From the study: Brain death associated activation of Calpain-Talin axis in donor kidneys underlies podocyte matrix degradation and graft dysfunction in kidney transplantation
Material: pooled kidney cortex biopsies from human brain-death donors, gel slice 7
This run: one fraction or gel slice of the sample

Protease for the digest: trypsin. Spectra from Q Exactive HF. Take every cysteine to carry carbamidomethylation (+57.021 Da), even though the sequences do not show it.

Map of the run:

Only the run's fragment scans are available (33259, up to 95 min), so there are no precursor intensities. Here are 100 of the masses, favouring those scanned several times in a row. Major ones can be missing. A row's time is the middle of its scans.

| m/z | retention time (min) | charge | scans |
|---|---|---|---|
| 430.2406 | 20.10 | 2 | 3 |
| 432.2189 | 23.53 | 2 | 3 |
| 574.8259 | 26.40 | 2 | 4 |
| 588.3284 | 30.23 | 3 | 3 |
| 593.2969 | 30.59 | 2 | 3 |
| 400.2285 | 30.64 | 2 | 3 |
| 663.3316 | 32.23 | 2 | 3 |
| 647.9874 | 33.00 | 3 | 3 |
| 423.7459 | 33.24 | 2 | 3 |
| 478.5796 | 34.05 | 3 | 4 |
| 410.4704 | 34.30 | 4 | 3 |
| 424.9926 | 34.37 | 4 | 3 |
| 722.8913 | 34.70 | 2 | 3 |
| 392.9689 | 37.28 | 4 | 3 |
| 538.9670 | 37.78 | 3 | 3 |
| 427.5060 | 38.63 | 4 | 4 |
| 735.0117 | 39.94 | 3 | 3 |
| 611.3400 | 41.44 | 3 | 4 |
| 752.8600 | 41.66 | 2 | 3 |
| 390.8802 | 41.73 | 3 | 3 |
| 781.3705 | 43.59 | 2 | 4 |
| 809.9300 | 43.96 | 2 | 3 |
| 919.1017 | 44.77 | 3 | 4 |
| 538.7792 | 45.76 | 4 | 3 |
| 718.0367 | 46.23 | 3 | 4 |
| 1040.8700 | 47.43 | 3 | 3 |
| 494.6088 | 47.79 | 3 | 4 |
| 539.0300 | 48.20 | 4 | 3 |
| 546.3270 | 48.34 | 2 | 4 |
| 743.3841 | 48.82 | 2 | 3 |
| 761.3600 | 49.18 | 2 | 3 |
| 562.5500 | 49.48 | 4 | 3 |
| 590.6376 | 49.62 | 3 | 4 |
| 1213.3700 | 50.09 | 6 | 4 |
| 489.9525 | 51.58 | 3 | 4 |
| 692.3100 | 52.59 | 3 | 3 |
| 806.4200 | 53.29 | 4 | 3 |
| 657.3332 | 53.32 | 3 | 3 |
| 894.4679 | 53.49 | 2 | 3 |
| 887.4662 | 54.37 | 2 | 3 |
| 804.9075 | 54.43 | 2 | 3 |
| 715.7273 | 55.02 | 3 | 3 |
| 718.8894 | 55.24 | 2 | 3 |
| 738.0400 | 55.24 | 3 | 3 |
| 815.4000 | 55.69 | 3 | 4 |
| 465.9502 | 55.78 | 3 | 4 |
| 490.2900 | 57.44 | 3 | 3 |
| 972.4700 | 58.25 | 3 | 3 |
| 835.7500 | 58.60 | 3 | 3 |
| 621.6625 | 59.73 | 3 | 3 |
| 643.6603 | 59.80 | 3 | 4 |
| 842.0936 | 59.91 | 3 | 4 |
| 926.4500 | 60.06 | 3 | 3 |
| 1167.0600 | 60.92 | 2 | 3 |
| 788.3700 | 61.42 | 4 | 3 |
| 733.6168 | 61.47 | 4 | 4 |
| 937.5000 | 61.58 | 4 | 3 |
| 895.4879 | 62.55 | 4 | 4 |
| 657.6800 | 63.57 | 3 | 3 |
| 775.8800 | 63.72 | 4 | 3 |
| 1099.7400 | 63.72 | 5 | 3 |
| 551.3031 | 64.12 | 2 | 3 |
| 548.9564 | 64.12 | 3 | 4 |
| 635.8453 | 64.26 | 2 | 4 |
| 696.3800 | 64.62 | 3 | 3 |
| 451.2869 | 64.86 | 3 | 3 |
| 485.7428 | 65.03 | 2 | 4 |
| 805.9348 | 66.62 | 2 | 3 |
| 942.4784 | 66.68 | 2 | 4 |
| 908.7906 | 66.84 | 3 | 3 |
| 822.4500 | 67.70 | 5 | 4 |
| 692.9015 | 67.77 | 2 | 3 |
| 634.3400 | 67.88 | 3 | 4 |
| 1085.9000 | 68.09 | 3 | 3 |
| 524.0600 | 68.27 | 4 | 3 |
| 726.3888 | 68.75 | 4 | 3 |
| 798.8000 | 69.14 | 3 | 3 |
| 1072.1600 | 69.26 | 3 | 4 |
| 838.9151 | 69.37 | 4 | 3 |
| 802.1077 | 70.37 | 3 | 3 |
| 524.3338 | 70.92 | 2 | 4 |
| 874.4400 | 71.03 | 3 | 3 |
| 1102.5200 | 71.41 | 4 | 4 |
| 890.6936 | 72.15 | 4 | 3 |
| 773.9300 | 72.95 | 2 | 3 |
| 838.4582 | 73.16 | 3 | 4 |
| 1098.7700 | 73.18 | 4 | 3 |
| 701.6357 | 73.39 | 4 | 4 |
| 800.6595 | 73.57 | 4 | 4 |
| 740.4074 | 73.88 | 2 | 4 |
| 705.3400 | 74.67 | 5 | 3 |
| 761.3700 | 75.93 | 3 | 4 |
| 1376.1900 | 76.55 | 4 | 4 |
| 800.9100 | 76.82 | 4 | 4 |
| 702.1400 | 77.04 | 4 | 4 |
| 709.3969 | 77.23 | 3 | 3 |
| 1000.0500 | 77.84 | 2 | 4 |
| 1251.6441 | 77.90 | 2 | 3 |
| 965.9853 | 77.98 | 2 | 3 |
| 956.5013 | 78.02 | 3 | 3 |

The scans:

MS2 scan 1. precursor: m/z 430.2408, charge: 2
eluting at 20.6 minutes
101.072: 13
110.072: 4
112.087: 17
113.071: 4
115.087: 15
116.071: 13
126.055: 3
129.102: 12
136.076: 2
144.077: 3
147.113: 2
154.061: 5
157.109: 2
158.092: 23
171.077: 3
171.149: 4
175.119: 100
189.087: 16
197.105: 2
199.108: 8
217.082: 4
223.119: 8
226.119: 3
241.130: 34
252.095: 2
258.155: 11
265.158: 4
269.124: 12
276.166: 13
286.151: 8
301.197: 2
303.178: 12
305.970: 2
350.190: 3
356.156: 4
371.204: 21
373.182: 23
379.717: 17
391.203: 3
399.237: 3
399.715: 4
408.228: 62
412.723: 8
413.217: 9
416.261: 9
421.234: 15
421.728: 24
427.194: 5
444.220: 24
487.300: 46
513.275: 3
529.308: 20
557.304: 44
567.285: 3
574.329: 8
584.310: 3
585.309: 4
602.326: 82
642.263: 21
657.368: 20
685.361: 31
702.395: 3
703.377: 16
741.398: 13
Candidate: TRDALQR
Posterior probability: 99%
Fragment assignments:
101.072: 13 = Imm-Q
110.072: 4 = n/a
112.087: 17 = Imm-R-17
113.071: 4 = n/a
115.087: 15 = n/a
116.071: 13 = n/a
126.055: 3 = n/a
129.102: 12 = n/a
136.076: 2 = n/a
144.077: 3 = n/a
147.113: 2 = n/a
154.061: 5 = n/a
157.109: 2 = y1-18
158.092: 23 = y1-17
171.077: 3 = n/a
171.149: 4 = n/a
175.119: 100 = y1
189.087: 16 = n/a
197.105: 2 = n/a
199.108: 8 = n/a
217.082: 4 = n/a
223.119: 8 = n/a
226.119: 3 = n/a
241.130: 34 = b2-17
252.095: 2 = n/a
258.155: 11 = b2
265.158: 4 = n/a
269.124: 12 = n/a
276.166: 13 = n/a
286.151: 8 = y2-17
301.197: 2 = n/a
303.178: 12 = y2
305.970: 2 = n/a
350.190: 3 = n/a
356.156: 4 = b3-17
371.204: 21 = y6-17^2+
373.182: 23 = b3
379.717: 17 = y6^2+
391.203: 3 = n/a
399.237: 3 = y3-17
399.715: 4 = n/a
408.228: 62 = n/a
412.723: 8 = n/a
413.217: 9 = n/a
416.261: 9 = y3
421.234: 15 = precursor-18^2+
421.728: 24 = precursor-17^2+
427.194: 5 = b4-17
444.220: 24 = b4
487.300: 46 = y4
513.275: 3 = n/a
529.308: 20 = a5
557.304: 44 = b5
567.285: 3 = n/a
574.329: 8 = n/a
584.310: 3 = y5-18
585.309: 4 = n/a
602.326: 82 = y5
642.263: 21 = n/a
657.368: 20 = a6
685.361: 31 = b6
702.395: 3 = n/a
703.377: 16 = n/a
741.398: 13 = y6-17

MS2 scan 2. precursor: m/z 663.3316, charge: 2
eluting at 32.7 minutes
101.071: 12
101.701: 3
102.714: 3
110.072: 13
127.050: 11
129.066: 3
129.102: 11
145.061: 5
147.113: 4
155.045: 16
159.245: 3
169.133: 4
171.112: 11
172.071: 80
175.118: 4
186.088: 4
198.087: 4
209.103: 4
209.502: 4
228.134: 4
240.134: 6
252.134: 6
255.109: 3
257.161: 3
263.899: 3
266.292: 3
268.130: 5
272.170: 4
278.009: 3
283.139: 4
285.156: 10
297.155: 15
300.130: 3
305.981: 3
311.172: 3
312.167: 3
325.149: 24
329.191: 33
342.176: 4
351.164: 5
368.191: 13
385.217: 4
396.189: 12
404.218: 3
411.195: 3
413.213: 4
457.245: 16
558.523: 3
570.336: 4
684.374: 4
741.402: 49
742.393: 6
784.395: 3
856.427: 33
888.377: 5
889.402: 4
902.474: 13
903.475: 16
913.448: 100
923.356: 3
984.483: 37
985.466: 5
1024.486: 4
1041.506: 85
Candidate: GNLGAGN[Deamidated]GNLQGPR
Posterior probability: 99%
Fragment assignments:
101.071: 12 = Imm-Q
101.701: 3 = n/a
102.714: 3 = n/a
110.072: 13 = n/a
127.050: 11 = n/a
129.066: 3 = int(GA)
129.102: 11 = n/a
145.061: 5 = n/a
147.113: 4 = n/a
155.045: 16 = b2-17
159.245: 3 = n/a
169.133: 4 = n/a
171.112: 11 = int(LG)
172.071: 80 = b2
175.118: 4 = y1
186.088: 4 = int(QG)
198.087: 4 = n/a
209.103: 4 = n/a
209.502: 4 = n/a
228.134: 4 = int(NL)
240.134: 6 = n/a
252.134: 6 = n/a
255.109: 3 = n/a
257.161: 3 = a3
263.899: 3 = n/a
266.292: 3 = n/a
268.130: 5 = b3-17
272.170: 4 = y2
278.009: 3 = n/a
283.139: 4 = int(QGP)
285.156: 10 = b3
297.155: 15 = n/a
300.130: 3 = n/a
305.981: 3 = n/a
311.172: 3 = n/a
312.167: 3 = y3-17
325.149: 24 = b4-17
329.191: 33 = y3
342.176: 4 = b4
351.164: 5 = n/a
368.191: 13 = n/a
385.217: 4 = a5
396.189: 12 = b5-17
404.218: 3 = n/a
411.195: 3 = n/a
413.213: 4 = b5
457.245: 16 = y4
558.523: 3 = n/a
570.336: 4 = y5
684.374: 4 = y6
741.402: 49 = y7
742.393: 6 = n/a
784.395: 3 = n/a
856.427: 33 = y8
888.377: 5 = n/a
889.402: 4 = n/a
902.474: 13 = n/a
903.475: 16 = n/a
913.448: 100 = y9
923.356: 3 = n/a
984.483: 37 = y10
985.466: 5 = n/a
1024.486: 4 = y11-17
1041.506: 85 = y11

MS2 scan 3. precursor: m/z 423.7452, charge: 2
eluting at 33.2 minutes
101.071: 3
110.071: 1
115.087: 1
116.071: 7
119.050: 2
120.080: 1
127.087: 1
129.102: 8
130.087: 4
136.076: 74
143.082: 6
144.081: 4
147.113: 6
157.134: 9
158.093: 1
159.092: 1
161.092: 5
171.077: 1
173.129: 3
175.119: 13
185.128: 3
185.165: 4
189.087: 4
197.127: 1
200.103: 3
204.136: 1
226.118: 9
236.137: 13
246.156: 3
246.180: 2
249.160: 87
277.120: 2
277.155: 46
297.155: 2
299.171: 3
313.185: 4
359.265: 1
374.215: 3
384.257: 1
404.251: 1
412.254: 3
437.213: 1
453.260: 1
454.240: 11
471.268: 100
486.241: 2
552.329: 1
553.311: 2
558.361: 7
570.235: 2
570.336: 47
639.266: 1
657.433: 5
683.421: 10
Candidate: YLVPQAR
Posterior probability: 99%
Fragment assignments:
101.071: 3 = Imm-Q
110.071: 1 = n/a
115.087: 1 = n/a
116.071: 7 = n/a
119.050: 2 = n/a
120.080: 1 = n/a
127.087: 1 = n/a
129.102: 8 = n/a
130.087: 4 = n/a
136.076: 74 = Imm-Y
143.082: 6 = n/a
144.081: 4 = n/a
147.113: 6 = n/a
157.134: 9 = n/a
158.093: 1 = y1-17
159.092: 1 = n/a
161.092: 5 = n/a
171.077: 1 = n/a
173.129: 3 = n/a
175.119: 13 = y1
185.128: 3 = n/a
185.165: 4 = n/a
189.087: 4 = n/a
197.127: 1 = int(VP)
200.103: 3 = int(QA)
204.136: 1 = n/a
226.118: 9 = int(PQ)
236.137: 13 = y4^2+
246.156: 3 = y2
246.180: 2 = n/a
249.160: 87 = a2
277.120: 2 = n/a
277.155: 46 = b2
297.155: 2 = int(PQA)
299.171: 3 = n/a
313.185: 4 = n/a
359.265: 1 = n/a
374.215: 3 = y3
384.257: 1 = n/a
404.251: 1 = n/a
412.254: 3 = n/a
437.213: 1 = n/a
453.260: 1 = y4-18
454.240: 11 = y4-17
471.268: 100 = y4
486.241: 2 = n/a
552.329: 1 = n/a
553.311: 2 = y5-17
558.361: 7 = n/a
570.235: 2 = n/a
570.336: 47 = y5
639.266: 1 = n/a
657.433: 5 = n/a
683.421: 10 = y6

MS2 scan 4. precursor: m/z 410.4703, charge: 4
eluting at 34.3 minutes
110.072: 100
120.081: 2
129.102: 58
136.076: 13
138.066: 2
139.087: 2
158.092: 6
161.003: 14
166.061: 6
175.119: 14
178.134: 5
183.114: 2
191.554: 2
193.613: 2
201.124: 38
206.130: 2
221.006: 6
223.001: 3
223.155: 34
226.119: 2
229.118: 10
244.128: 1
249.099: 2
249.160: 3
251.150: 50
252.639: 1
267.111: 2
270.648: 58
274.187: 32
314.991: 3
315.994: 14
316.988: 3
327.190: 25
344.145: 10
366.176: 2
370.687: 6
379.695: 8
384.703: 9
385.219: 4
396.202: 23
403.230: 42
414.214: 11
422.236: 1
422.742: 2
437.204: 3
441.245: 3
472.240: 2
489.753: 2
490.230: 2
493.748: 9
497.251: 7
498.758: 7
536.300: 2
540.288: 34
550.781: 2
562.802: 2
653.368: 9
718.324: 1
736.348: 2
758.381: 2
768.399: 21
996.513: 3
Candidate: HLYTKDIDIHEVR
Posterior probability: 99%
Fragment assignments:
110.072: 100 = Imm-H
120.081: 2 = n/a
129.102: 58 = n/a
136.076: 13 = Imm-Y
138.066: 2 = n/a
139.087: 2 = n/a
158.092: 6 = y1-17
161.003: 14 = n/a
166.061: 6 = n/a
175.119: 14 = y1
178.134: 5 = n/a
183.114: 2 = n/a
191.554: 2 = n/a
193.613: 2 = n/a
201.124: 38 = int(DI-28)
206.130: 2 = n/a
221.006: 6 = n/a
223.001: 3 = n/a
223.155: 34 = a2
226.119: 2 = n/a
229.118: 10 = int(DI)
244.128: 1 = int(KD)
249.099: 2 = n/a
249.160: 3 = n/a
251.150: 50 = b2
252.639: 1 = n/a
267.111: 2 = n/a
270.648: 58 = y4^2+
274.187: 32 = y2
314.991: 3 = n/a
315.994: 14 = n/a
316.988: 3 = n/a
327.190: 25 = y5^2+
344.145: 10 = int(DID)
366.176: 2 = int(DIH)
370.687: 6 = b6-18^2+
379.695: 8 = b6^2+
384.703: 9 = y6^2+
385.219: 4 = y3-18
396.202: 23 = b3-18
403.230: 42 = y3
414.214: 11 = b3
422.236: 1 = n/a
422.742: 2 = n/a
437.204: 3 = n/a
441.245: 3 = y7^2+
472.240: 2 = int(KDID)
489.753: 2 = y8-18^2+
490.230: 2 = n/a
493.748: 9 = b8^2+
497.251: 7 = b4-18
498.758: 7 = y8^2+
536.300: 2 = n/a
540.288: 34 = y4
550.781: 2 = n/a
562.802: 2 = y9^2+
653.368: 9 = y5
718.324: 1 = n/a
736.348: 2 = n/a
758.381: 2 = b6
768.399: 21 = y6
996.513: 3 = y8

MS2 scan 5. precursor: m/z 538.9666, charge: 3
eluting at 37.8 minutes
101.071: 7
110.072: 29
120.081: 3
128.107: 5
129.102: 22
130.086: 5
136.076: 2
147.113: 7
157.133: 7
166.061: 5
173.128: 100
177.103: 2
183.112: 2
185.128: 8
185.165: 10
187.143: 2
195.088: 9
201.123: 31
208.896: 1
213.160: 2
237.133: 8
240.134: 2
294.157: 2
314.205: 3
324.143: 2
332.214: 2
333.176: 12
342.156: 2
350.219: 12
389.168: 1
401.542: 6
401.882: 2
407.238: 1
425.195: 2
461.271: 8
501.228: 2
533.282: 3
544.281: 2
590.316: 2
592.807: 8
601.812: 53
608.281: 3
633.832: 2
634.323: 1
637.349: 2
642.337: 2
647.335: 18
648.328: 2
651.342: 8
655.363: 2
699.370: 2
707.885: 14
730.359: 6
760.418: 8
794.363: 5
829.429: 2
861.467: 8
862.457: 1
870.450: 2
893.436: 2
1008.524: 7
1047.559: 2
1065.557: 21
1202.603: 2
Candidate: TVIVHGFTLGEKGEK
Posterior probability: 99%
Fragment assignments:
101.071: 7 = n/a
110.072: 29 = Imm-H
120.081: 3 = Imm-F
128.107: 5 = n/a
129.102: 22 = y1-18
130.086: 5 = y1-17
136.076: 2 = n/a
147.113: 7 = y1
157.133: 7 = n/a
166.061: 5 = n/a
173.128: 100 = a2
177.103: 2 = n/a
183.112: 2 = b2-18
185.128: 8 = n/a
185.165: 10 = int(VI-28)
187.143: 2 = n/a
195.088: 9 = int(HG)
201.123: 31 = b2
208.896: 1 = n/a
213.160: 2 = int(VI)
237.133: 8 = int(VH)
240.134: 2 = n/a
294.157: 2 = int(VHG)
314.205: 3 = b3
324.143: 2 = n/a
332.214: 2 = n/a
333.176: 12 = y3
342.156: 2 = int(HGF)
350.219: 12 = int(IVH)
389.168: 1 = n/a
401.542: 6 = n/a
401.882: 2 = n/a
407.238: 1 = int(IVHG)
425.195: 2 = n/a
461.271: 8 = y4
501.228: 2 = n/a
533.282: 3 = y10^2+
544.281: 2 = n/a
590.316: 2 = y5
592.807: 8 = y11-18^2+
601.812: 53 = y11^2+
608.281: 3 = n/a
633.832: 2 = n/a
634.323: 1 = n/a
637.349: 2 = n/a
642.337: 2 = y12-18^2+
647.335: 18 = y6
648.328: 2 = n/a
651.342: 8 = y12^2+
655.363: 2 = n/a
699.370: 2 = y13-17^2+
707.885: 14 = y13^2+
730.359: 6 = n/a
760.418: 8 = y7
794.363: 5 = n/a
829.429: 2 = n/a
861.467: 8 = y8
862.457: 1 = n/a
870.450: 2 = n/a
893.436: 2 = n/a
1008.524: 7 = n/a
1047.559: 2 = n/a
1065.557: 21 = y10
1202.603: 2 = y11

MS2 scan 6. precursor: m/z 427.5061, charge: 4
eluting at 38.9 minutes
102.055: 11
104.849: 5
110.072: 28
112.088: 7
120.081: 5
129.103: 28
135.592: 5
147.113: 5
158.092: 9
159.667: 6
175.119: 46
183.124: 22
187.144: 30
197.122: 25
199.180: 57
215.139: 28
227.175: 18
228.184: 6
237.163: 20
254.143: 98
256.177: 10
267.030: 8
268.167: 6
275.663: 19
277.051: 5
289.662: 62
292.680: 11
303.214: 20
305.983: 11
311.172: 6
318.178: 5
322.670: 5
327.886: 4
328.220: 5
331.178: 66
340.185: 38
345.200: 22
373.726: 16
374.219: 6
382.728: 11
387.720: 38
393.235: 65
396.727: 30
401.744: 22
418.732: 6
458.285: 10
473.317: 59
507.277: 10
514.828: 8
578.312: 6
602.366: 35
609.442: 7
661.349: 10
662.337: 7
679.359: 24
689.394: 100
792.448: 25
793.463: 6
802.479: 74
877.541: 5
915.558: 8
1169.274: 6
Candidate: RVHNATLILSEGLKR
Posterior probability: 99%
Fragment assignments:
102.055: 11 = Imm-E
104.849: 5 = n/a
110.072: 28 = Imm-H
112.088: 7 = Imm-R-17
120.081: 5 = b2-17^2+
129.103: 28 = n/a
135.592: 5 = n/a
147.113: 5 = n/a
158.092: 9 = y1-17
159.667: 6 = n/a
175.119: 46 = y1
183.124: 22 = n/a
187.144: 30 = int(TL-28)
197.122: 25 = b3^2+
199.180: 57 = int(LI-28)
215.139: 28 = int(TL)
227.175: 18 = int(LI)
228.184: 6 = a2
237.163: 20 = y4^2+
254.143: 98 = b4^2+
256.177: 10 = b2
267.030: 8 = n/a
268.167: 6 = y7^3+
275.663: 19 = n/a
277.051: 5 = n/a
289.662: 62 = b5^2+
292.680: 11 = y5-18^2+
303.214: 20 = y2
305.983: 11 = n/a
311.172: 6 = n/a
318.178: 5 = n/a
322.670: 5 = n/a
327.886: 4 = n/a
328.220: 5 = int(TLI)
331.178: 66 = b6-18^2+
340.185: 38 = b6^2+
345.200: 22 = y6^2+
373.726: 16 = n/a
374.219: 6 = n/a
382.728: 11 = n/a
387.720: 38 = b7-18^2+
393.235: 65 = b3
396.727: 30 = b7^2+
401.744: 22 = y7^2+
418.732: 6 = n/a
458.285: 10 = y8^2+
473.317: 59 = y4
507.277: 10 = b4
514.828: 8 = y9^2+
578.312: 6 = b5
602.366: 35 = y5
609.442: 7 = n/a
661.349: 10 = b6-18
662.337: 7 = b6-17
679.359: 24 = b6
689.394: 100 = y6
792.448: 25 = b7
793.463: 6 = n/a
802.479: 74 = y7
877.541: 5 = n/a
915.558: 8 = y8
1169.274: 6 = n/a

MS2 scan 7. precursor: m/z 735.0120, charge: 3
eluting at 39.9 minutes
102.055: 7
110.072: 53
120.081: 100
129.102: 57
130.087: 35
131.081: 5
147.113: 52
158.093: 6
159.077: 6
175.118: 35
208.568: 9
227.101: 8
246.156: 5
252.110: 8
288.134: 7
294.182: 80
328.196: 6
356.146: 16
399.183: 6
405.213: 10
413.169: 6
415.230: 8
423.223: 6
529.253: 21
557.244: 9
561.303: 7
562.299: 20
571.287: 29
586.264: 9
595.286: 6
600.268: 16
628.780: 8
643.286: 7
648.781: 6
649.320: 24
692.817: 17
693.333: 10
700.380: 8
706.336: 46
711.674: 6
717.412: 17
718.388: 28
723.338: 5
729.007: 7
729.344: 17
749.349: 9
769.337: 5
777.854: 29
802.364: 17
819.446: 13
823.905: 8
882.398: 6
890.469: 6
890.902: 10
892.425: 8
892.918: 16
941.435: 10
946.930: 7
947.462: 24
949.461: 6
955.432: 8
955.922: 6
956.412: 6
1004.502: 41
Candidate: ASFNHFDKDHGGALGPEEFK
Posterior probability: 99%
Fragment assignments:
102.055: 7 = Imm-E
110.072: 53 = Imm-H
120.081: 100 = Imm-F
129.102: 57 = y1-18
130.087: 35 = y1-17
131.081: 5 = a2
147.113: 52 = y1
158.093: 6 = n/a
159.077: 6 = b2
175.118: 35 = n/a
208.568: 9 = n/a
227.101: 8 = int(PE)
246.156: 5 = n/a
252.110: 8 = int(NH)
288.134: 7 = b3-18
294.182: 80 = y2
328.196: 6 = n/a
356.146: 16 = int(PEE)
399.183: 6 = n/a
405.213: 10 = y3-18
413.169: 6 = int(GPEE)
415.230: 8 = n/a
423.223: 6 = y3
529.253: 21 = a5
557.244: 9 = b5
561.303: 7 = n/a
562.299: 20 = n/a
571.287: 29 = y11^2+
586.264: 9 = n/a
595.286: 6 = n/a
600.268: 16 = b10^2+
628.780: 8 = b11^2+
643.286: 7 = n/a
648.781: 6 = b12-17^2+
649.320: 24 = y5
692.817: 17 = b13^2+
693.333: 10 = n/a
700.380: 8 = n/a
706.336: 46 = y6
711.674: 6 = n/a
717.412: 17 = n/a
718.388: 28 = n/a
723.338: 5 = n/a
729.007: 7 = precursor-18^3+
729.344: 17 = precursor-17^3+
749.349: 9 = b14^2+
769.337: 5 = b15-17^2+
777.854: 29 = b15^2+
802.364: 17 = n/a
819.446: 13 = n/a
823.905: 8 = y15^2+
882.398: 6 = b17-17^2+
890.469: 6 = y8
890.902: 10 = b17^2+
892.425: 8 = y16^2+
892.918: 16 = n/a
941.435: 10 = n/a
946.930: 7 = b18-17^2+
947.462: 24 = n/a
949.461: 6 = y17^2+
955.432: 8 = b18^2+
955.922: 6 = n/a
956.412: 6 = n/a
1004.502: 41 = y10

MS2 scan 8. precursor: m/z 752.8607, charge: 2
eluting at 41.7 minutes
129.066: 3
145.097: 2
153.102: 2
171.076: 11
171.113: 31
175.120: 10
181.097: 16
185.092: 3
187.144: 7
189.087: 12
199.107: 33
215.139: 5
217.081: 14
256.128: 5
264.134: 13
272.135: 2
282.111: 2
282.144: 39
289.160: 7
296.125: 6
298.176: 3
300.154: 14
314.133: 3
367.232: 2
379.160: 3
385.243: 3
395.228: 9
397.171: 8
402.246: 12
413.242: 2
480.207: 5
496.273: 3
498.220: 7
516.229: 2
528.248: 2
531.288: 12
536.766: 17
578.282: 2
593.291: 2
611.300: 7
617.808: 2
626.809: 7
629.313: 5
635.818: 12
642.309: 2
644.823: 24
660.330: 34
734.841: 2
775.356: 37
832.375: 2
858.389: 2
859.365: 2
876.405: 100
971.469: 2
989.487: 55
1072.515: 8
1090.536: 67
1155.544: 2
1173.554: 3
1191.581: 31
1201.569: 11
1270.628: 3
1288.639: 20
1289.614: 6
Candidate: TDPTTLTDEEINR
Posterior probability: 99%
Fragment assignments:
129.066: 3 = n/a
145.097: 2 = n/a
153.102: 2 = n/a
171.076: 11 = n/a
171.113: 31 = int(PT-28)
175.120: 10 = y1
181.097: 16 = int(PT-18)
185.092: 3 = n/a
187.144: 7 = int(TL-28)
189.087: 12 = a2
199.107: 33 = int(PT)
215.139: 5 = int(TL)
217.081: 14 = b2
256.128: 5 = n/a
264.134: 13 = n/a
272.135: 2 = y2-17
282.111: 2 = n/a
282.144: 39 = int(PTT-18)
289.160: 7 = y2
296.125: 6 = b3-18
298.176: 3 = n/a
300.154: 14 = int(PTT)
314.133: 3 = b3
367.232: 2 = n/a
379.160: 3 = n/a
385.243: 3 = n/a
395.228: 9 = n/a
397.171: 8 = b4-18
402.246: 12 = y3
413.242: 2 = int(PTTL)
480.207: 5 = n/a
496.273: 3 = n/a
498.220: 7 = b5-18
516.229: 2 = b5
528.248: 2 = n/a
531.288: 12 = y4
536.766: 17 = y9-18^2+
578.282: 2 = n/a
593.291: 2 = n/a
611.300: 7 = b6-18
617.808: 2 = n/a
626.809: 7 = n/a
629.313: 5 = b6
635.818: 12 = y11-18^2+
642.309: 2 = n/a
644.823: 24 = y11^2+
660.330: 34 = y5
734.841: 2 = n/a
775.356: 37 = y6
832.375: 2 = n/a
858.389: 2 = y7-18
859.365: 2 = n/a
876.405: 100 = y7
971.469: 2 = y8-18
989.487: 55 = y8
1072.515: 8 = n/a
1090.536: 67 = y9
1155.544: 2 = n/a
1173.554: 3 = n/a
1191.581: 31 = y10
1201.569: 11 = n/a
1270.628: 3 = y11-18
1288.639: 20 = y11
1289.614: 6 = n/a

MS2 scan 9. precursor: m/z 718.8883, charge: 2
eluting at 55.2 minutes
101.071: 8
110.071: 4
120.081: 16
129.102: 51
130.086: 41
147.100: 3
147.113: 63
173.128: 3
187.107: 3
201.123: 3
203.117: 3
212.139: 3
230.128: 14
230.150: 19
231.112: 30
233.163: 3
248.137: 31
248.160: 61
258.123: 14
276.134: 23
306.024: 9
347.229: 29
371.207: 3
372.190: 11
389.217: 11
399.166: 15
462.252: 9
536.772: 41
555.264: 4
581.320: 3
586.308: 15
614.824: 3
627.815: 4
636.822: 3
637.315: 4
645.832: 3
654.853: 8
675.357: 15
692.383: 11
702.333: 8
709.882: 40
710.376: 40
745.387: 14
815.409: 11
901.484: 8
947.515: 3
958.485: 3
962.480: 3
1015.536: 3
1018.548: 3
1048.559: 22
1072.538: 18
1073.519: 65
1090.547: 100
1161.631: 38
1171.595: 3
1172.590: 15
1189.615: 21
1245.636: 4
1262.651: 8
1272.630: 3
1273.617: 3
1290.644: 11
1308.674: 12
Candidate: QFLFRPWDVTK
Posterior probability: 99%
Fragment assignments:
101.071: 8 = a1
110.071: 4 = n/a
120.081: 16 = Imm-F
129.102: 51 = y1-18
130.086: 41 = y1-17
147.100: 3 = n/a
147.113: 63 = y1
173.128: 3 = int(VT-28)
187.107: 3 = n/a
201.123: 3 = int(VT)
203.117: 3 = n/a
212.139: 3 = n/a
230.128: 14 = n/a
230.150: 19 = y2-18
231.112: 30 = n/a
233.163: 3 = n/a
248.137: 31 = a2
248.160: 61 = y2
258.123: 14 = b2-18
276.134: 23 = b2
306.024: 9 = n/a
347.229: 29 = y3
371.207: 3 = b3-18
372.190: 11 = b3-17
389.217: 11 = b3
399.166: 15 = int(PWD)
462.252: 9 = y4
536.772: 41 = b8-18^2+
555.264: 4 = int(RPWD)
581.320: 3 = y9^2+
586.308: 15 = b9-18^2+
614.824: 3 = n/a
627.815: 4 = n/a
636.822: 3 = b10-18^2+
637.315: 4 = b10-17^2+
645.832: 3 = b10^2+
654.853: 8 = y10^2+
675.357: 15 = b5-17
692.383: 11 = b5
702.333: 8 = n/a
709.882: 40 = precursor-18^2+
710.376: 40 = precursor-17^2+
745.387: 14 = y6
815.409: 11 = n/a
901.484: 8 = y7
947.515: 3 = n/a
958.485: 3 = b7-17
962.480: 3 = n/a
1015.536: 3 = n/a
1018.548: 3 = n/a
1048.559: 22 = y8
1072.538: 18 = b8-18
1073.519: 65 = b8-17
1090.547: 100 = b8
1161.631: 38 = y9
1171.595: 3 = b9-18
1172.590: 15 = b9-17
1189.615: 21 = b9
1245.636: 4 = n/a
1262.651: 8 = n/a
1272.630: 3 = b10-18
1273.617: 3 = b10-17
1290.644: 11 = b10
1308.674: 12 = n/a

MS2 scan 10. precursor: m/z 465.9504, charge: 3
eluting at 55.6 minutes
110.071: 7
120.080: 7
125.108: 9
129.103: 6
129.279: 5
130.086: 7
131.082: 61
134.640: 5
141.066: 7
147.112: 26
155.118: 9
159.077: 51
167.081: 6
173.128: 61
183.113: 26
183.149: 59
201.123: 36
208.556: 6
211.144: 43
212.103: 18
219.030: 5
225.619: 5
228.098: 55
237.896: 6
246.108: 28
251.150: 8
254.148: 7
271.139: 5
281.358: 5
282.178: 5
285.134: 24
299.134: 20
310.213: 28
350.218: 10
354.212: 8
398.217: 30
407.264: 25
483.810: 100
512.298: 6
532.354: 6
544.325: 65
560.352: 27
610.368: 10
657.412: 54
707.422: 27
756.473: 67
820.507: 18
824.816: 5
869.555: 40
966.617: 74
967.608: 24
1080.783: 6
Candidate: LSASAPLVIHFLK
Posterior probability: 99%
Fragment assignments:
110.071: 7 = Imm-H
120.080: 7 = Imm-F
125.108: 9 = n/a
129.103: 6 = y1-18
129.279: 5 = n/a
130.086: 7 = y1-17
131.082: 61 = int(SA-28)
134.640: 5 = n/a
141.066: 7 = int(SA-18)
147.112: 26 = y1
155.118: 9 = n/a
159.077: 51 = int(SA)
167.081: 6 = n/a
173.128: 61 = a2
183.113: 26 = b2-18
183.149: 59 = int(PL-28)
201.123: 36 = b2
208.556: 6 = n/a
211.144: 43 = int(PL)
212.103: 18 = n/a
219.030: 5 = n/a
225.619: 5 = n/a
228.098: 55 = int(SAS-18)
237.896: 6 = n/a
246.108: 28 = int(SAS)
251.150: 8 = int(IH)
254.148: 7 = b3-18
271.139: 5 = n/a
281.358: 5 = n/a
282.178: 5 = int(APL)
285.134: 24 = int(HF)
299.134: 20 = n/a
310.213: 28 = int(PLV)
350.218: 10 = int(VIH)
354.212: 8 = n/a
398.217: 30 = int(IHF)
407.264: 25 = y3
483.810: 100 = y8^2+
512.298: 6 = n/a
532.354: 6 = n/a
544.325: 65 = y4
560.352: 27 = int(PLVIH)
610.368: 10 = n/a
657.412: 54 = y5
707.422: 27 = int(PLVIHF)
756.473: 67 = y6
820.507: 18 = n/a
824.816: 5 = n/a
869.555: 40 = y7
966.617: 74 = y8
967.608: 24 = n/a
1080.783: 6 = n/a

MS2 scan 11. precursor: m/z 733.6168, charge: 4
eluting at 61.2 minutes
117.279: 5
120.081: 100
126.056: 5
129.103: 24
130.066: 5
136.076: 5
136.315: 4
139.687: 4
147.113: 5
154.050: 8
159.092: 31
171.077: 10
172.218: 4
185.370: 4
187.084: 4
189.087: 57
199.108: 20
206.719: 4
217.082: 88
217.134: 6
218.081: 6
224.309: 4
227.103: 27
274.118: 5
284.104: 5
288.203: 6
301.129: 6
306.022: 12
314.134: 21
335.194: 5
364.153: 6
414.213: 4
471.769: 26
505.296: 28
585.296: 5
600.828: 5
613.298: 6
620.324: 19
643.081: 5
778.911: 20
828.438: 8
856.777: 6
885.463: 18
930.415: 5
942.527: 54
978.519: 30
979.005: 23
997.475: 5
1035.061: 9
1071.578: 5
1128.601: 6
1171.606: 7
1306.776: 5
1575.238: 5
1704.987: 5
Candidate: SEFPESWLWNVEDLKEPPKN[Deamidated]GISTK
Posterior probability: 98%
Fragment assignments:
117.279: 5 = n/a
120.081: 100 = Imm-F
126.056: 5 = n/a
129.103: 24 = y1-18
130.066: 5 = n/a
136.076: 5 = n/a
136.315: 4 = n/a
139.687: 4 = n/a
147.113: 5 = y1
154.050: 8 = n/a
159.092: 31 = y3-18^2+
171.077: 10 = n/a
172.218: 4 = n/a
185.370: 4 = n/a
187.084: 4 = n/a
189.087: 57 = a2
199.108: 20 = int(PE-28)
206.719: 4 = n/a
217.082: 88 = b2
217.134: 6 = n/a
218.081: 6 = n/a
224.309: 4 = n/a
227.103: 27 = int(PE)
274.118: 5 = int(SW)
284.104: 5 = n/a
288.203: 6 = n/a
301.129: 6 = int(WN)
306.022: 12 = n/a
314.134: 21 = int(PES)
335.194: 5 = y3
364.153: 6 = b3
414.213: 4 = int(LWN)
471.769: 26 = y9^2+
505.296: 28 = y5
585.296: 5 = n/a
600.828: 5 = n/a
613.298: 6 = int(PESWL)
620.324: 19 = y6
643.081: 5 = n/a
778.911: 20 = y14^2+
828.438: 8 = y15^2+
856.777: 6 = y22^3+
885.463: 18 = y16^2+
930.415: 5 = n/a
942.527: 54 = y9
978.519: 30 = y17^2+
979.005: 23 = n/a
997.475: 5 = n/a
1035.061: 9 = y18^2+
1071.578: 5 = y10
1128.601: 6 = n/a
1171.606: 7 = y20^2+
1306.776: 5 = n/a
1575.238: 5 = n/a
1704.987: 5 = n/a

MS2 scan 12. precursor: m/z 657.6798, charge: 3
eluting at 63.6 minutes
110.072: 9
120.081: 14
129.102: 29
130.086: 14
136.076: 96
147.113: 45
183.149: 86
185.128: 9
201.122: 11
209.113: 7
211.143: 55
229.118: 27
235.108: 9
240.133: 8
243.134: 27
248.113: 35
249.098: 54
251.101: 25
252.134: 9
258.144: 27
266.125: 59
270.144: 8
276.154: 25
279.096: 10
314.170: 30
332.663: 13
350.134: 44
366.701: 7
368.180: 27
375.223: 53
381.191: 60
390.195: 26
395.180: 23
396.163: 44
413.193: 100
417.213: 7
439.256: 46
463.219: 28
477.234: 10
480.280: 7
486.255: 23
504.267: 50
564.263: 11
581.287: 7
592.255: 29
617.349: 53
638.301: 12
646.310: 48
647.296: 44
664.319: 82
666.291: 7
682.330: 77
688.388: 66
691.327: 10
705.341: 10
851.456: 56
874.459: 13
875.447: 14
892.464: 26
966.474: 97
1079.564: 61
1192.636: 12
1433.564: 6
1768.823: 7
Candidate: QHFPATPLLDYALEVEK
Posterior probability: 99%
Fragment assignments:
110.072: 9 = Imm-H
120.081: 14 = Imm-F
129.102: 29 = y1-18
130.086: 14 = y1-17
136.076: 96 = Imm-Y
147.113: 45 = y1
183.149: 86 = int(PL-28)
185.128: 9 = int(AL)
201.122: 11 = int(LD-28)
209.113: 7 = n/a
211.143: 55 = int(PL)
229.118: 27 = int(LD)
235.108: 9 = int(YA)
240.133: 8 = n/a
243.134: 27 = int(LE)
248.113: 35 = b2-18
249.098: 54 = b2-17
251.101: 25 = int(DY-28)
252.134: 9 = int(PAT-18)
258.144: 27 = y2-18
266.125: 59 = b2
270.144: 8 = int(PAT)
276.154: 25 = y2
279.096: 10 = int(DY)
314.170: 30 = int(ALE)
332.663: 13 = b6-18^2+
350.134: 44 = int(DYA)
366.701: 7 = n/a
368.180: 27 = n/a
375.223: 53 = y3
381.191: 60 = b7-18^2+
390.195: 26 = b7^2+
395.180: 23 = b3-18
396.163: 44 = b3-17
413.193: 100 = b3
417.213: 7 = int(FPAT)
439.256: 46 = int(PLLD)
463.219: 28 = int(LDYA)
477.234: 10 = int(YALE)
480.280: 7 = int(PATPL)
486.255: 23 = y4-18
504.267: 50 = y4
564.263: 11 = b5-17
581.287: 7 = b5
592.255: 29 = n/a
617.349: 53 = y5
638.301: 12 = n/a
646.310: 48 = n/a
647.296: 44 = n/a
664.319: 82 = b6-18
666.291: 7 = n/a
682.330: 77 = b6
688.388: 66 = y6
691.327: 10 = n/a
705.341: 10 = n/a
851.456: 56 = y7
874.459: 13 = b8-18
875.447: 14 = b8-17
892.464: 26 = b8
966.474: 97 = y8
1079.564: 61 = y9
1192.636: 12 = y10
1433.564: 6 = n/a
1768.823: 7 = n/a

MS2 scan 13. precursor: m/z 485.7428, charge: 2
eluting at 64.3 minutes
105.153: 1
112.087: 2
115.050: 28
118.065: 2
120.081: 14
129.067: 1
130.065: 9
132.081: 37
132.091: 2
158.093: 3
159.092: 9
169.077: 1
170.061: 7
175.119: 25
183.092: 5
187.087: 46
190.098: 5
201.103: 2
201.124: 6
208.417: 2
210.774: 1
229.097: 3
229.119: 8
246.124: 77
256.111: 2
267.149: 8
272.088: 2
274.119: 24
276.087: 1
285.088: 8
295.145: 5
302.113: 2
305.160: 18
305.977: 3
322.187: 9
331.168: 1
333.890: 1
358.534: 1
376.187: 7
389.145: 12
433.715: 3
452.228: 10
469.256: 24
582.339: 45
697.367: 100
Candidate: SWDIFFR
Posterior probability: 99%
Fragment assignments:
105.153: 1 = n/a
112.087: 2 = Imm-R-17
115.050: 28 = n/a
118.065: 2 = n/a
120.081: 14 = Imm-F
129.067: 1 = n/a
130.065: 9 = n/a
132.081: 37 = n/a
132.091: 2 = n/a
158.093: 3 = y1-17
159.092: 9 = Imm-W
169.077: 1 = n/a
170.061: 7 = n/a
175.119: 25 = y1
183.092: 5 = n/a
187.087: 46 = n/a
190.098: 5 = n/a
201.103: 2 = n/a
201.124: 6 = int(DI-28)
208.417: 2 = n/a
210.774: 1 = n/a
229.097: 3 = n/a
229.119: 8 = int(DI)
246.124: 77 = a2
256.111: 2 = b2-18
267.149: 8 = int(FF-28)
272.088: 2 = n/a
274.119: 24 = b2
276.087: 1 = n/a
285.088: 8 = n/a
295.145: 5 = int(FF)
302.113: 2 = int(WD)
305.160: 18 = y2-17
305.977: 3 = n/a
322.187: 9 = y2
331.168: 1 = n/a
333.890: 1 = n/a
358.534: 1 = n/a
376.187: 7 = int(DIF)
389.145: 12 = b3
433.715: 3 = y6-17^2+
452.228: 10 = y3-17
469.256: 24 = y3
582.339: 45 = y4
697.367: 100 = y5

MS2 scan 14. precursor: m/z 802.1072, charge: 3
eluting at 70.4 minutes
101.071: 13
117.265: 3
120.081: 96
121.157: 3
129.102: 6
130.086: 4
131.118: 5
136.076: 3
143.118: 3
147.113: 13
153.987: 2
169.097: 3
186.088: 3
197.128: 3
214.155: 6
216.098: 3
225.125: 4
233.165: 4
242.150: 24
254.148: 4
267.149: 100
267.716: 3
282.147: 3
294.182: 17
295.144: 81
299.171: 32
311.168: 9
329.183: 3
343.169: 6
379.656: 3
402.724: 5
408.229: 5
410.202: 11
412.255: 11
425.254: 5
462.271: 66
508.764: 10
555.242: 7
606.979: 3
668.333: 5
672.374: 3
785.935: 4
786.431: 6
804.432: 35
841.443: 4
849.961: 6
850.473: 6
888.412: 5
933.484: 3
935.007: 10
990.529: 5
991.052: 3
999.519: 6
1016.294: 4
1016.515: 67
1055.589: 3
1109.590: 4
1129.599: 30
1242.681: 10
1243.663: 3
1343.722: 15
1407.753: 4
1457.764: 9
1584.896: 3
Candidate: FFLQGIQLNTILPDARDPAFK
Posterior probability: 99%
Fragment assignments:
101.071: 13 = Imm-Q
117.265: 3 = n/a
120.081: 96 = Imm-F
121.157: 3 = n/a
129.102: 6 = y1-18
130.086: 4 = y1-17
131.118: 5 = n/a
136.076: 3 = n/a
143.118: 3 = n/a
147.113: 13 = y1
153.987: 2 = n/a
169.097: 3 = int(PA)
186.088: 3 = int(QG)
197.128: 3 = n/a
214.155: 6 = int(LQ-28)
216.098: 3 = int(NT)
225.125: 4 = n/a
233.165: 4 = n/a
242.150: 24 = int(LQ)
254.148: 4 = n/a
267.149: 100 = a2
267.716: 3 = n/a
282.147: 3 = n/a
294.182: 17 = y2
295.144: 81 = b2
299.171: 32 = int(LQG)
311.168: 9 = n/a
329.183: 3 = int(LNT)
343.169: 6 = int(DAR)
379.656: 3 = n/a
402.724: 5 = y7^2+
408.229: 5 = b3
410.202: 11 = n/a
412.255: 11 = int(LQGI)
425.254: 5 = n/a
462.271: 66 = y4
508.764: 10 = y9^2+
555.242: 7 = n/a
606.979: 3 = n/a
668.333: 5 = n/a
672.374: 3 = y12^2+
785.935: 4 = y14^2+
786.431: 6 = y7-18
804.432: 35 = y7
841.443: 4 = y15-17^2+
849.961: 6 = y15^2+
850.473: 6 = n/a
888.412: 5 = n/a
933.484: 3 = n/a
935.007: 10 = y17^2+
990.529: 5 = y18-17^2+
991.052: 3 = n/a
999.519: 6 = n/a
1016.294: 4 = n/a
1016.515: 67 = y9
1055.589: 3 = y19^2+
1109.590: 4 = n/a
1129.599: 30 = y10
1242.681: 10 = y11
1243.663: 3 = n/a
1343.722: 15 = y12
1407.753: 4 = n/a
1457.764: 9 = y13
1584.896: 3 = n/a

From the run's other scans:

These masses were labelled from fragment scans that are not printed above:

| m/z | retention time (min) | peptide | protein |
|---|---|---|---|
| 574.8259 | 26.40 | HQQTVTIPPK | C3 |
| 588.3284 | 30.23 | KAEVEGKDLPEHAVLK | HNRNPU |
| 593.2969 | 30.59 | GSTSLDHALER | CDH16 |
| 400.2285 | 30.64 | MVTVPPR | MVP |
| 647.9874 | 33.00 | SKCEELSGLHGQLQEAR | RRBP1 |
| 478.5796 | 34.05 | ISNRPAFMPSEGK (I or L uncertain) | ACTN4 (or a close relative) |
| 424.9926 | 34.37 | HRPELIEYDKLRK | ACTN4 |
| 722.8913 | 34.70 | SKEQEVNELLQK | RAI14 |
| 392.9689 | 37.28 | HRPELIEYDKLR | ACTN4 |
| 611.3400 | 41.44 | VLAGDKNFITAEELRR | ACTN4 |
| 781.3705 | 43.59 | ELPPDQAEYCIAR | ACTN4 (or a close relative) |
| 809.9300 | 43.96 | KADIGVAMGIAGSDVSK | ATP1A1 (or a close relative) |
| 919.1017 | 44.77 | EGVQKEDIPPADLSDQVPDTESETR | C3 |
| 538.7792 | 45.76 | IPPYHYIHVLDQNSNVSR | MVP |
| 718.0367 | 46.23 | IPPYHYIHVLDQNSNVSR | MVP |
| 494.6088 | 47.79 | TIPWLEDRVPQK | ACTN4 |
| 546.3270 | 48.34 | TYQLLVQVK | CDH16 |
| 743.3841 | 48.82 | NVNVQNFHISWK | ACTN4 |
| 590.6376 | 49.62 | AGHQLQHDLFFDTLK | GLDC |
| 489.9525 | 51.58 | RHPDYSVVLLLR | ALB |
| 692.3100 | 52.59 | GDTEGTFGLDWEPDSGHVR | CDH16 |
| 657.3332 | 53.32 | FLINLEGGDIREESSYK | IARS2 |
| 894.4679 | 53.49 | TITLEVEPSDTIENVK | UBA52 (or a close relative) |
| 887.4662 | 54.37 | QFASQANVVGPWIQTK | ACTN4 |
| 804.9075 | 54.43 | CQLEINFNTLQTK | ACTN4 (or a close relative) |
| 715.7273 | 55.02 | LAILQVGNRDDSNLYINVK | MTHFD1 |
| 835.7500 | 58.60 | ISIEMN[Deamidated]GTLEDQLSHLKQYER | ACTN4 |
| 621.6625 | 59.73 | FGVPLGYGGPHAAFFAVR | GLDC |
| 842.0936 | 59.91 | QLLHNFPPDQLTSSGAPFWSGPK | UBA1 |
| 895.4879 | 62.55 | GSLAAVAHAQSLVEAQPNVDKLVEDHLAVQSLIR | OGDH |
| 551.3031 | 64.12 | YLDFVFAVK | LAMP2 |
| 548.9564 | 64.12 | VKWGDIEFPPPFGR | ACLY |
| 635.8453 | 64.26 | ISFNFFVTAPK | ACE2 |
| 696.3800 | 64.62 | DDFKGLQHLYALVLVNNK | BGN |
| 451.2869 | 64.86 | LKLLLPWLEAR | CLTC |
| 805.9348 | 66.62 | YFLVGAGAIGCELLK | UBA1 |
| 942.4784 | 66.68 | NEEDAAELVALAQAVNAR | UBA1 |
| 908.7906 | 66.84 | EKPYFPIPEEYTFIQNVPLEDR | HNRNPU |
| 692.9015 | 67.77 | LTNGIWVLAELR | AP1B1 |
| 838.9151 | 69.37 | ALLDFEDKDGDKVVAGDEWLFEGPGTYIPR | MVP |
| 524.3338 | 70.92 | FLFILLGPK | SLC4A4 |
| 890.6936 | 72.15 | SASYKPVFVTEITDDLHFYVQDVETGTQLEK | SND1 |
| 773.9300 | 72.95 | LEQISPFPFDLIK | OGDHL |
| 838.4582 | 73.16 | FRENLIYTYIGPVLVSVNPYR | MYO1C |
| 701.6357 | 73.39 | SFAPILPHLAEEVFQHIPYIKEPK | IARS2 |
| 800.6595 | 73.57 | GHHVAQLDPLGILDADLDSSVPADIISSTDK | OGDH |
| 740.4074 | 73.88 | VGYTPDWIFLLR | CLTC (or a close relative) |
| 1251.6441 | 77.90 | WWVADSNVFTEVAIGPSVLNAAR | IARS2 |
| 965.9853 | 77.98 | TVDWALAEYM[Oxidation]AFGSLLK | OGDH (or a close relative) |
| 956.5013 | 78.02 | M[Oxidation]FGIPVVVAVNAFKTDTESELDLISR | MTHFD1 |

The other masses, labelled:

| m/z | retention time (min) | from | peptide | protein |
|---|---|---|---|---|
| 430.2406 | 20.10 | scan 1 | TRDALQR | MVP |
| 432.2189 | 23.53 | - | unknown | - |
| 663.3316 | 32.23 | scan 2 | GNLGAGN[Deamidated]GNLQGPR | MATR3 |
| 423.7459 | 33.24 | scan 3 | YLVPQAR | LONP1 |
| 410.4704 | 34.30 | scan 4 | HLYTKDIDIHEVR | HNRNPU |
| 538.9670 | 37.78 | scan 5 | TVIVHGFTLGEKGEK | IARS2 |
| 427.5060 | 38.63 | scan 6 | RVHNATLILSEGLKR | GLDC |
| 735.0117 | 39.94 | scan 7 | ASFNHFDKDHGGALGPEEFK | ACTN4 |
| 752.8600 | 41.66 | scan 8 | TDPTTLTDEEINR | MTHFD1 |
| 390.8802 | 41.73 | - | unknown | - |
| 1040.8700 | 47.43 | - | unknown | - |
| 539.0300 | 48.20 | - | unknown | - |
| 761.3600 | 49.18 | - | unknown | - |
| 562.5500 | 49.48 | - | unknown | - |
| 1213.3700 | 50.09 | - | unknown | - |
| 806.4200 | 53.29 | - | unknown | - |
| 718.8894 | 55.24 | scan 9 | QFLFRPWDVTK | UBA1 |
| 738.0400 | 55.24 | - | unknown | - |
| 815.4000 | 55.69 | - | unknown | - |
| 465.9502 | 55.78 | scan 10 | LSASAPLVIHFLK | CDH16 |
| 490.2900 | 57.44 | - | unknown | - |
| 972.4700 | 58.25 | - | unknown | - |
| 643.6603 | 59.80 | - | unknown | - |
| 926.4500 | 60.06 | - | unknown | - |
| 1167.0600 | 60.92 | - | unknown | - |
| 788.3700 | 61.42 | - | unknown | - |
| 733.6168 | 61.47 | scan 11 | SEFPESWLWNVEDLKEPPKN[Deamidated]GISTK | C3 |
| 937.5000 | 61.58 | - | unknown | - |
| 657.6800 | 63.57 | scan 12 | QHFPATPLLDYALEVEK | ACLY |
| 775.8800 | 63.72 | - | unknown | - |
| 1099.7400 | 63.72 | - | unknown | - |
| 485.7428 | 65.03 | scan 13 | SWDIFFR | OGDH |
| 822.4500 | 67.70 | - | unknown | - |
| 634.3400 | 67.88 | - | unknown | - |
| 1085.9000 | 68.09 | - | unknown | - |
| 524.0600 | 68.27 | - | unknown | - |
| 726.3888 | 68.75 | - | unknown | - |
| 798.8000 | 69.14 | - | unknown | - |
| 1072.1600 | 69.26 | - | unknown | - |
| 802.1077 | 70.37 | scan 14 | FFLQGIQLNTILPDARDPAFK | LAMP1 |
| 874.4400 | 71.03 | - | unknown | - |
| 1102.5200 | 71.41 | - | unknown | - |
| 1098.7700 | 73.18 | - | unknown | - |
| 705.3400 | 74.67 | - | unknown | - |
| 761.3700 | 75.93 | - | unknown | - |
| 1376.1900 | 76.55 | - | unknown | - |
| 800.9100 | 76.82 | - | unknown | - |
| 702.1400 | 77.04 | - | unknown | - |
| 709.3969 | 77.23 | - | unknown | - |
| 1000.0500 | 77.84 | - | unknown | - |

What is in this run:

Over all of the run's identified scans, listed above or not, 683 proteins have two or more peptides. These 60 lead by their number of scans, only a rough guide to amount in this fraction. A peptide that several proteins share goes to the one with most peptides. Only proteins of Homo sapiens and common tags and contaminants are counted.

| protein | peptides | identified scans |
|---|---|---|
| Alpha-actinin-4 (ACTN4, O43707) | 102 | 299 |
| 2-oxoglutarate dehydrogenase complex component E1 (OGDH, Q02218) | 78 | 177 |
| Major vault protein (MVP, Q14764) | 72 | 154 |
| Ubiquitin-like modifier-activating enzyme 1 (UBA1, P22314) | 62 | 150 |
| C-1-tetrahydrofolate synthase, cytoplasmic (MTHFD1, P11586) | 76 | 141 |
| Heterogeneous nuclear ribonucleoprotein U (HNRNPU, Q00839) | 63 | 136 |
| Complement C3 (C3, P01024) | 89 | 131 |
| Neutral alpha-glucosidase AB (GANAB, Q14697) | 53 | 113 |
| Isoleucine--tRNA ligase, mitochondrial (IARS2, Q9NSE4) | 56 | 104 |
| Vinculin (VCL, P18206) | 73 | 98 |
| Unconventional myosin-Ic (MYO1C, O00159) | 74 | 97 |
| Sodium/potassium-transporting ATPase subunit alpha-1 (ATP1A1, P05023) | 59 | 92 |
| Staphylococcal nuclease domain-containing protein 1 (SND1, Q7KZF4) | 62 | 91 |
| Lon protease homolog, mitochondrial (LONP1, P36776) | 54 | 89 |
| Heat shock 70 kDa protein 4 (HSPA4, P34932) | 65 | 81 |
| Clathrin heavy chain 1 (CLTC, Q00610) | 60 | 81 |
| 2-oxoglutarate dehydrogenase-like, mitochondrial (OGDHL, Q9ULD0) | 43 | 77 |
| Cadherin-16 (CDH16, O75309) | 32 | 74 |
| Glycine dehydrogenase (decarboxylating), mitochondrial (GLDC, P23378) | 43 | 72 |
| Kinesin-1 heavy chain (KIF5B, P33176) | 57 | 70 |
| ATP-citrate synthase (ACLY, P53396) | 53 | 70 |
| Matrin-3 (MATR3, P43243) | 44 | 69 |
| DNA damage-binding protein 1 (DDB1, Q16531) | 49 | 66 |
| Alanine--tRNA ligase, cytoplasmic (AARS1, P49588) | 48 | 66 |
| 26S proteasome non-ATPase regulatory subunit 1 (PSMD1, Q99460) | 37 | 59 |
| NAD(P) transhydrogenase, mitochondrial (NNT, Q13423) | 43 | 57 |
| Angiotensin-converting enzyme 2 (ACE2, Q9BYF1) | 29 | 56 |
| Integrin beta-1 (ITGB1, P05556) | 38 | 54 |
| Dipeptidyl peptidase 4 (DPP4, P27487) | 33 | 54 |
| Collagen alpha-3(VI) chain (COL6A3, P12111) | 45 | 53 |
| Catenin delta-1 (CTNND1, O60716) | 41 | 51 |
| Disks large homolog 1 (DLG1, Q12959) | 37 | 51 |
| AP-2 complex subunit beta (AP2B1, P63010) | 40 | 50 |
| Poly [ADP-ribose] polymerase 1 (PARP1, P09874) | 41 | 48 |
| Albumin (ALB, P02768) | 37 | 48 |
| General vesicular transport factor p115 (USO1, O60763) | 33 | 47 |
| 116 kDa U5 small nuclear ribonucleoprotein component (EFTUD2, Q15029) | 36 | 44 |
| Unconventional myosin-Id (MYO1D, O94832) | 41 | 43 |
| Pyruvate carboxylase, mitochondrial (PC, P11498) | 40 | 43 |
| Importin-5 (IPO5, O00410) | 35 | 43 |
| Nck-associated protein 1 (NCKAP1, Q9Y2A7) | 36 | 42 |
| Eukaryotic translation initiation factor 3 subunit B (EIF3B, P55884) | 32 | 41 |
| Splicing factor 3A subunit 1 (SF3A1, Q15459) | 31 | 40 |
| Ankycorbin (RAI14, Q9P0K7) | 37 | 39 |
| Keratin, type II cytoskeletal 1 (KRT1, P04264), a common contaminant | 32 | 39 |
| Presequence protease, mitochondrial (PITRM1, Q5JRX3) | 30 | 39 |
| ADP/ATP translocase 2 (SLC25A5, P05141) | 27 | 39 |
| Exportin-7 (XPO7, Q9UIA9) | 34 | 38 |
| Electrogenic sodium bicarbonate cotransporter 1 (SLC4A4, Q9Y6R1) | 27 | 38 |
| Calpastatin (CAST, P20810) | 30 | 37 |
| Exportin-1 (XPO1, O14980) | 24 | 37 |
| Splicing factor 3B subunit 3 (SF3B3, Q15393) | 31 | 35 |
| Cell cycle and apoptosis regulator protein 2 (CCAR2, Q8N163) | 30 | 35 |
| Polymeric immunoglobulin receptor (PIGR, P01833) | 29 | 35 |
| WASH complex subunit 5 (WASHC5, Q12768) | 33 | 34 |
| Eukaryotic translation initiation factor 3 subunit C (EIF3C, Q99613) | 31 | 34 |
| Double-stranded RNA-specific adenosine deaminase (ADAR, P55265) | 28 | 34 |
| Neprilysin (MME, P08473) | 26 | 34 |
| Transcription intermediary factor 1-beta (TRIM28, Q13263) | 26 | 34 |
| Serrate RNA effector molecule homolog (SRRT, Q9BXP5) | 26 | 33 |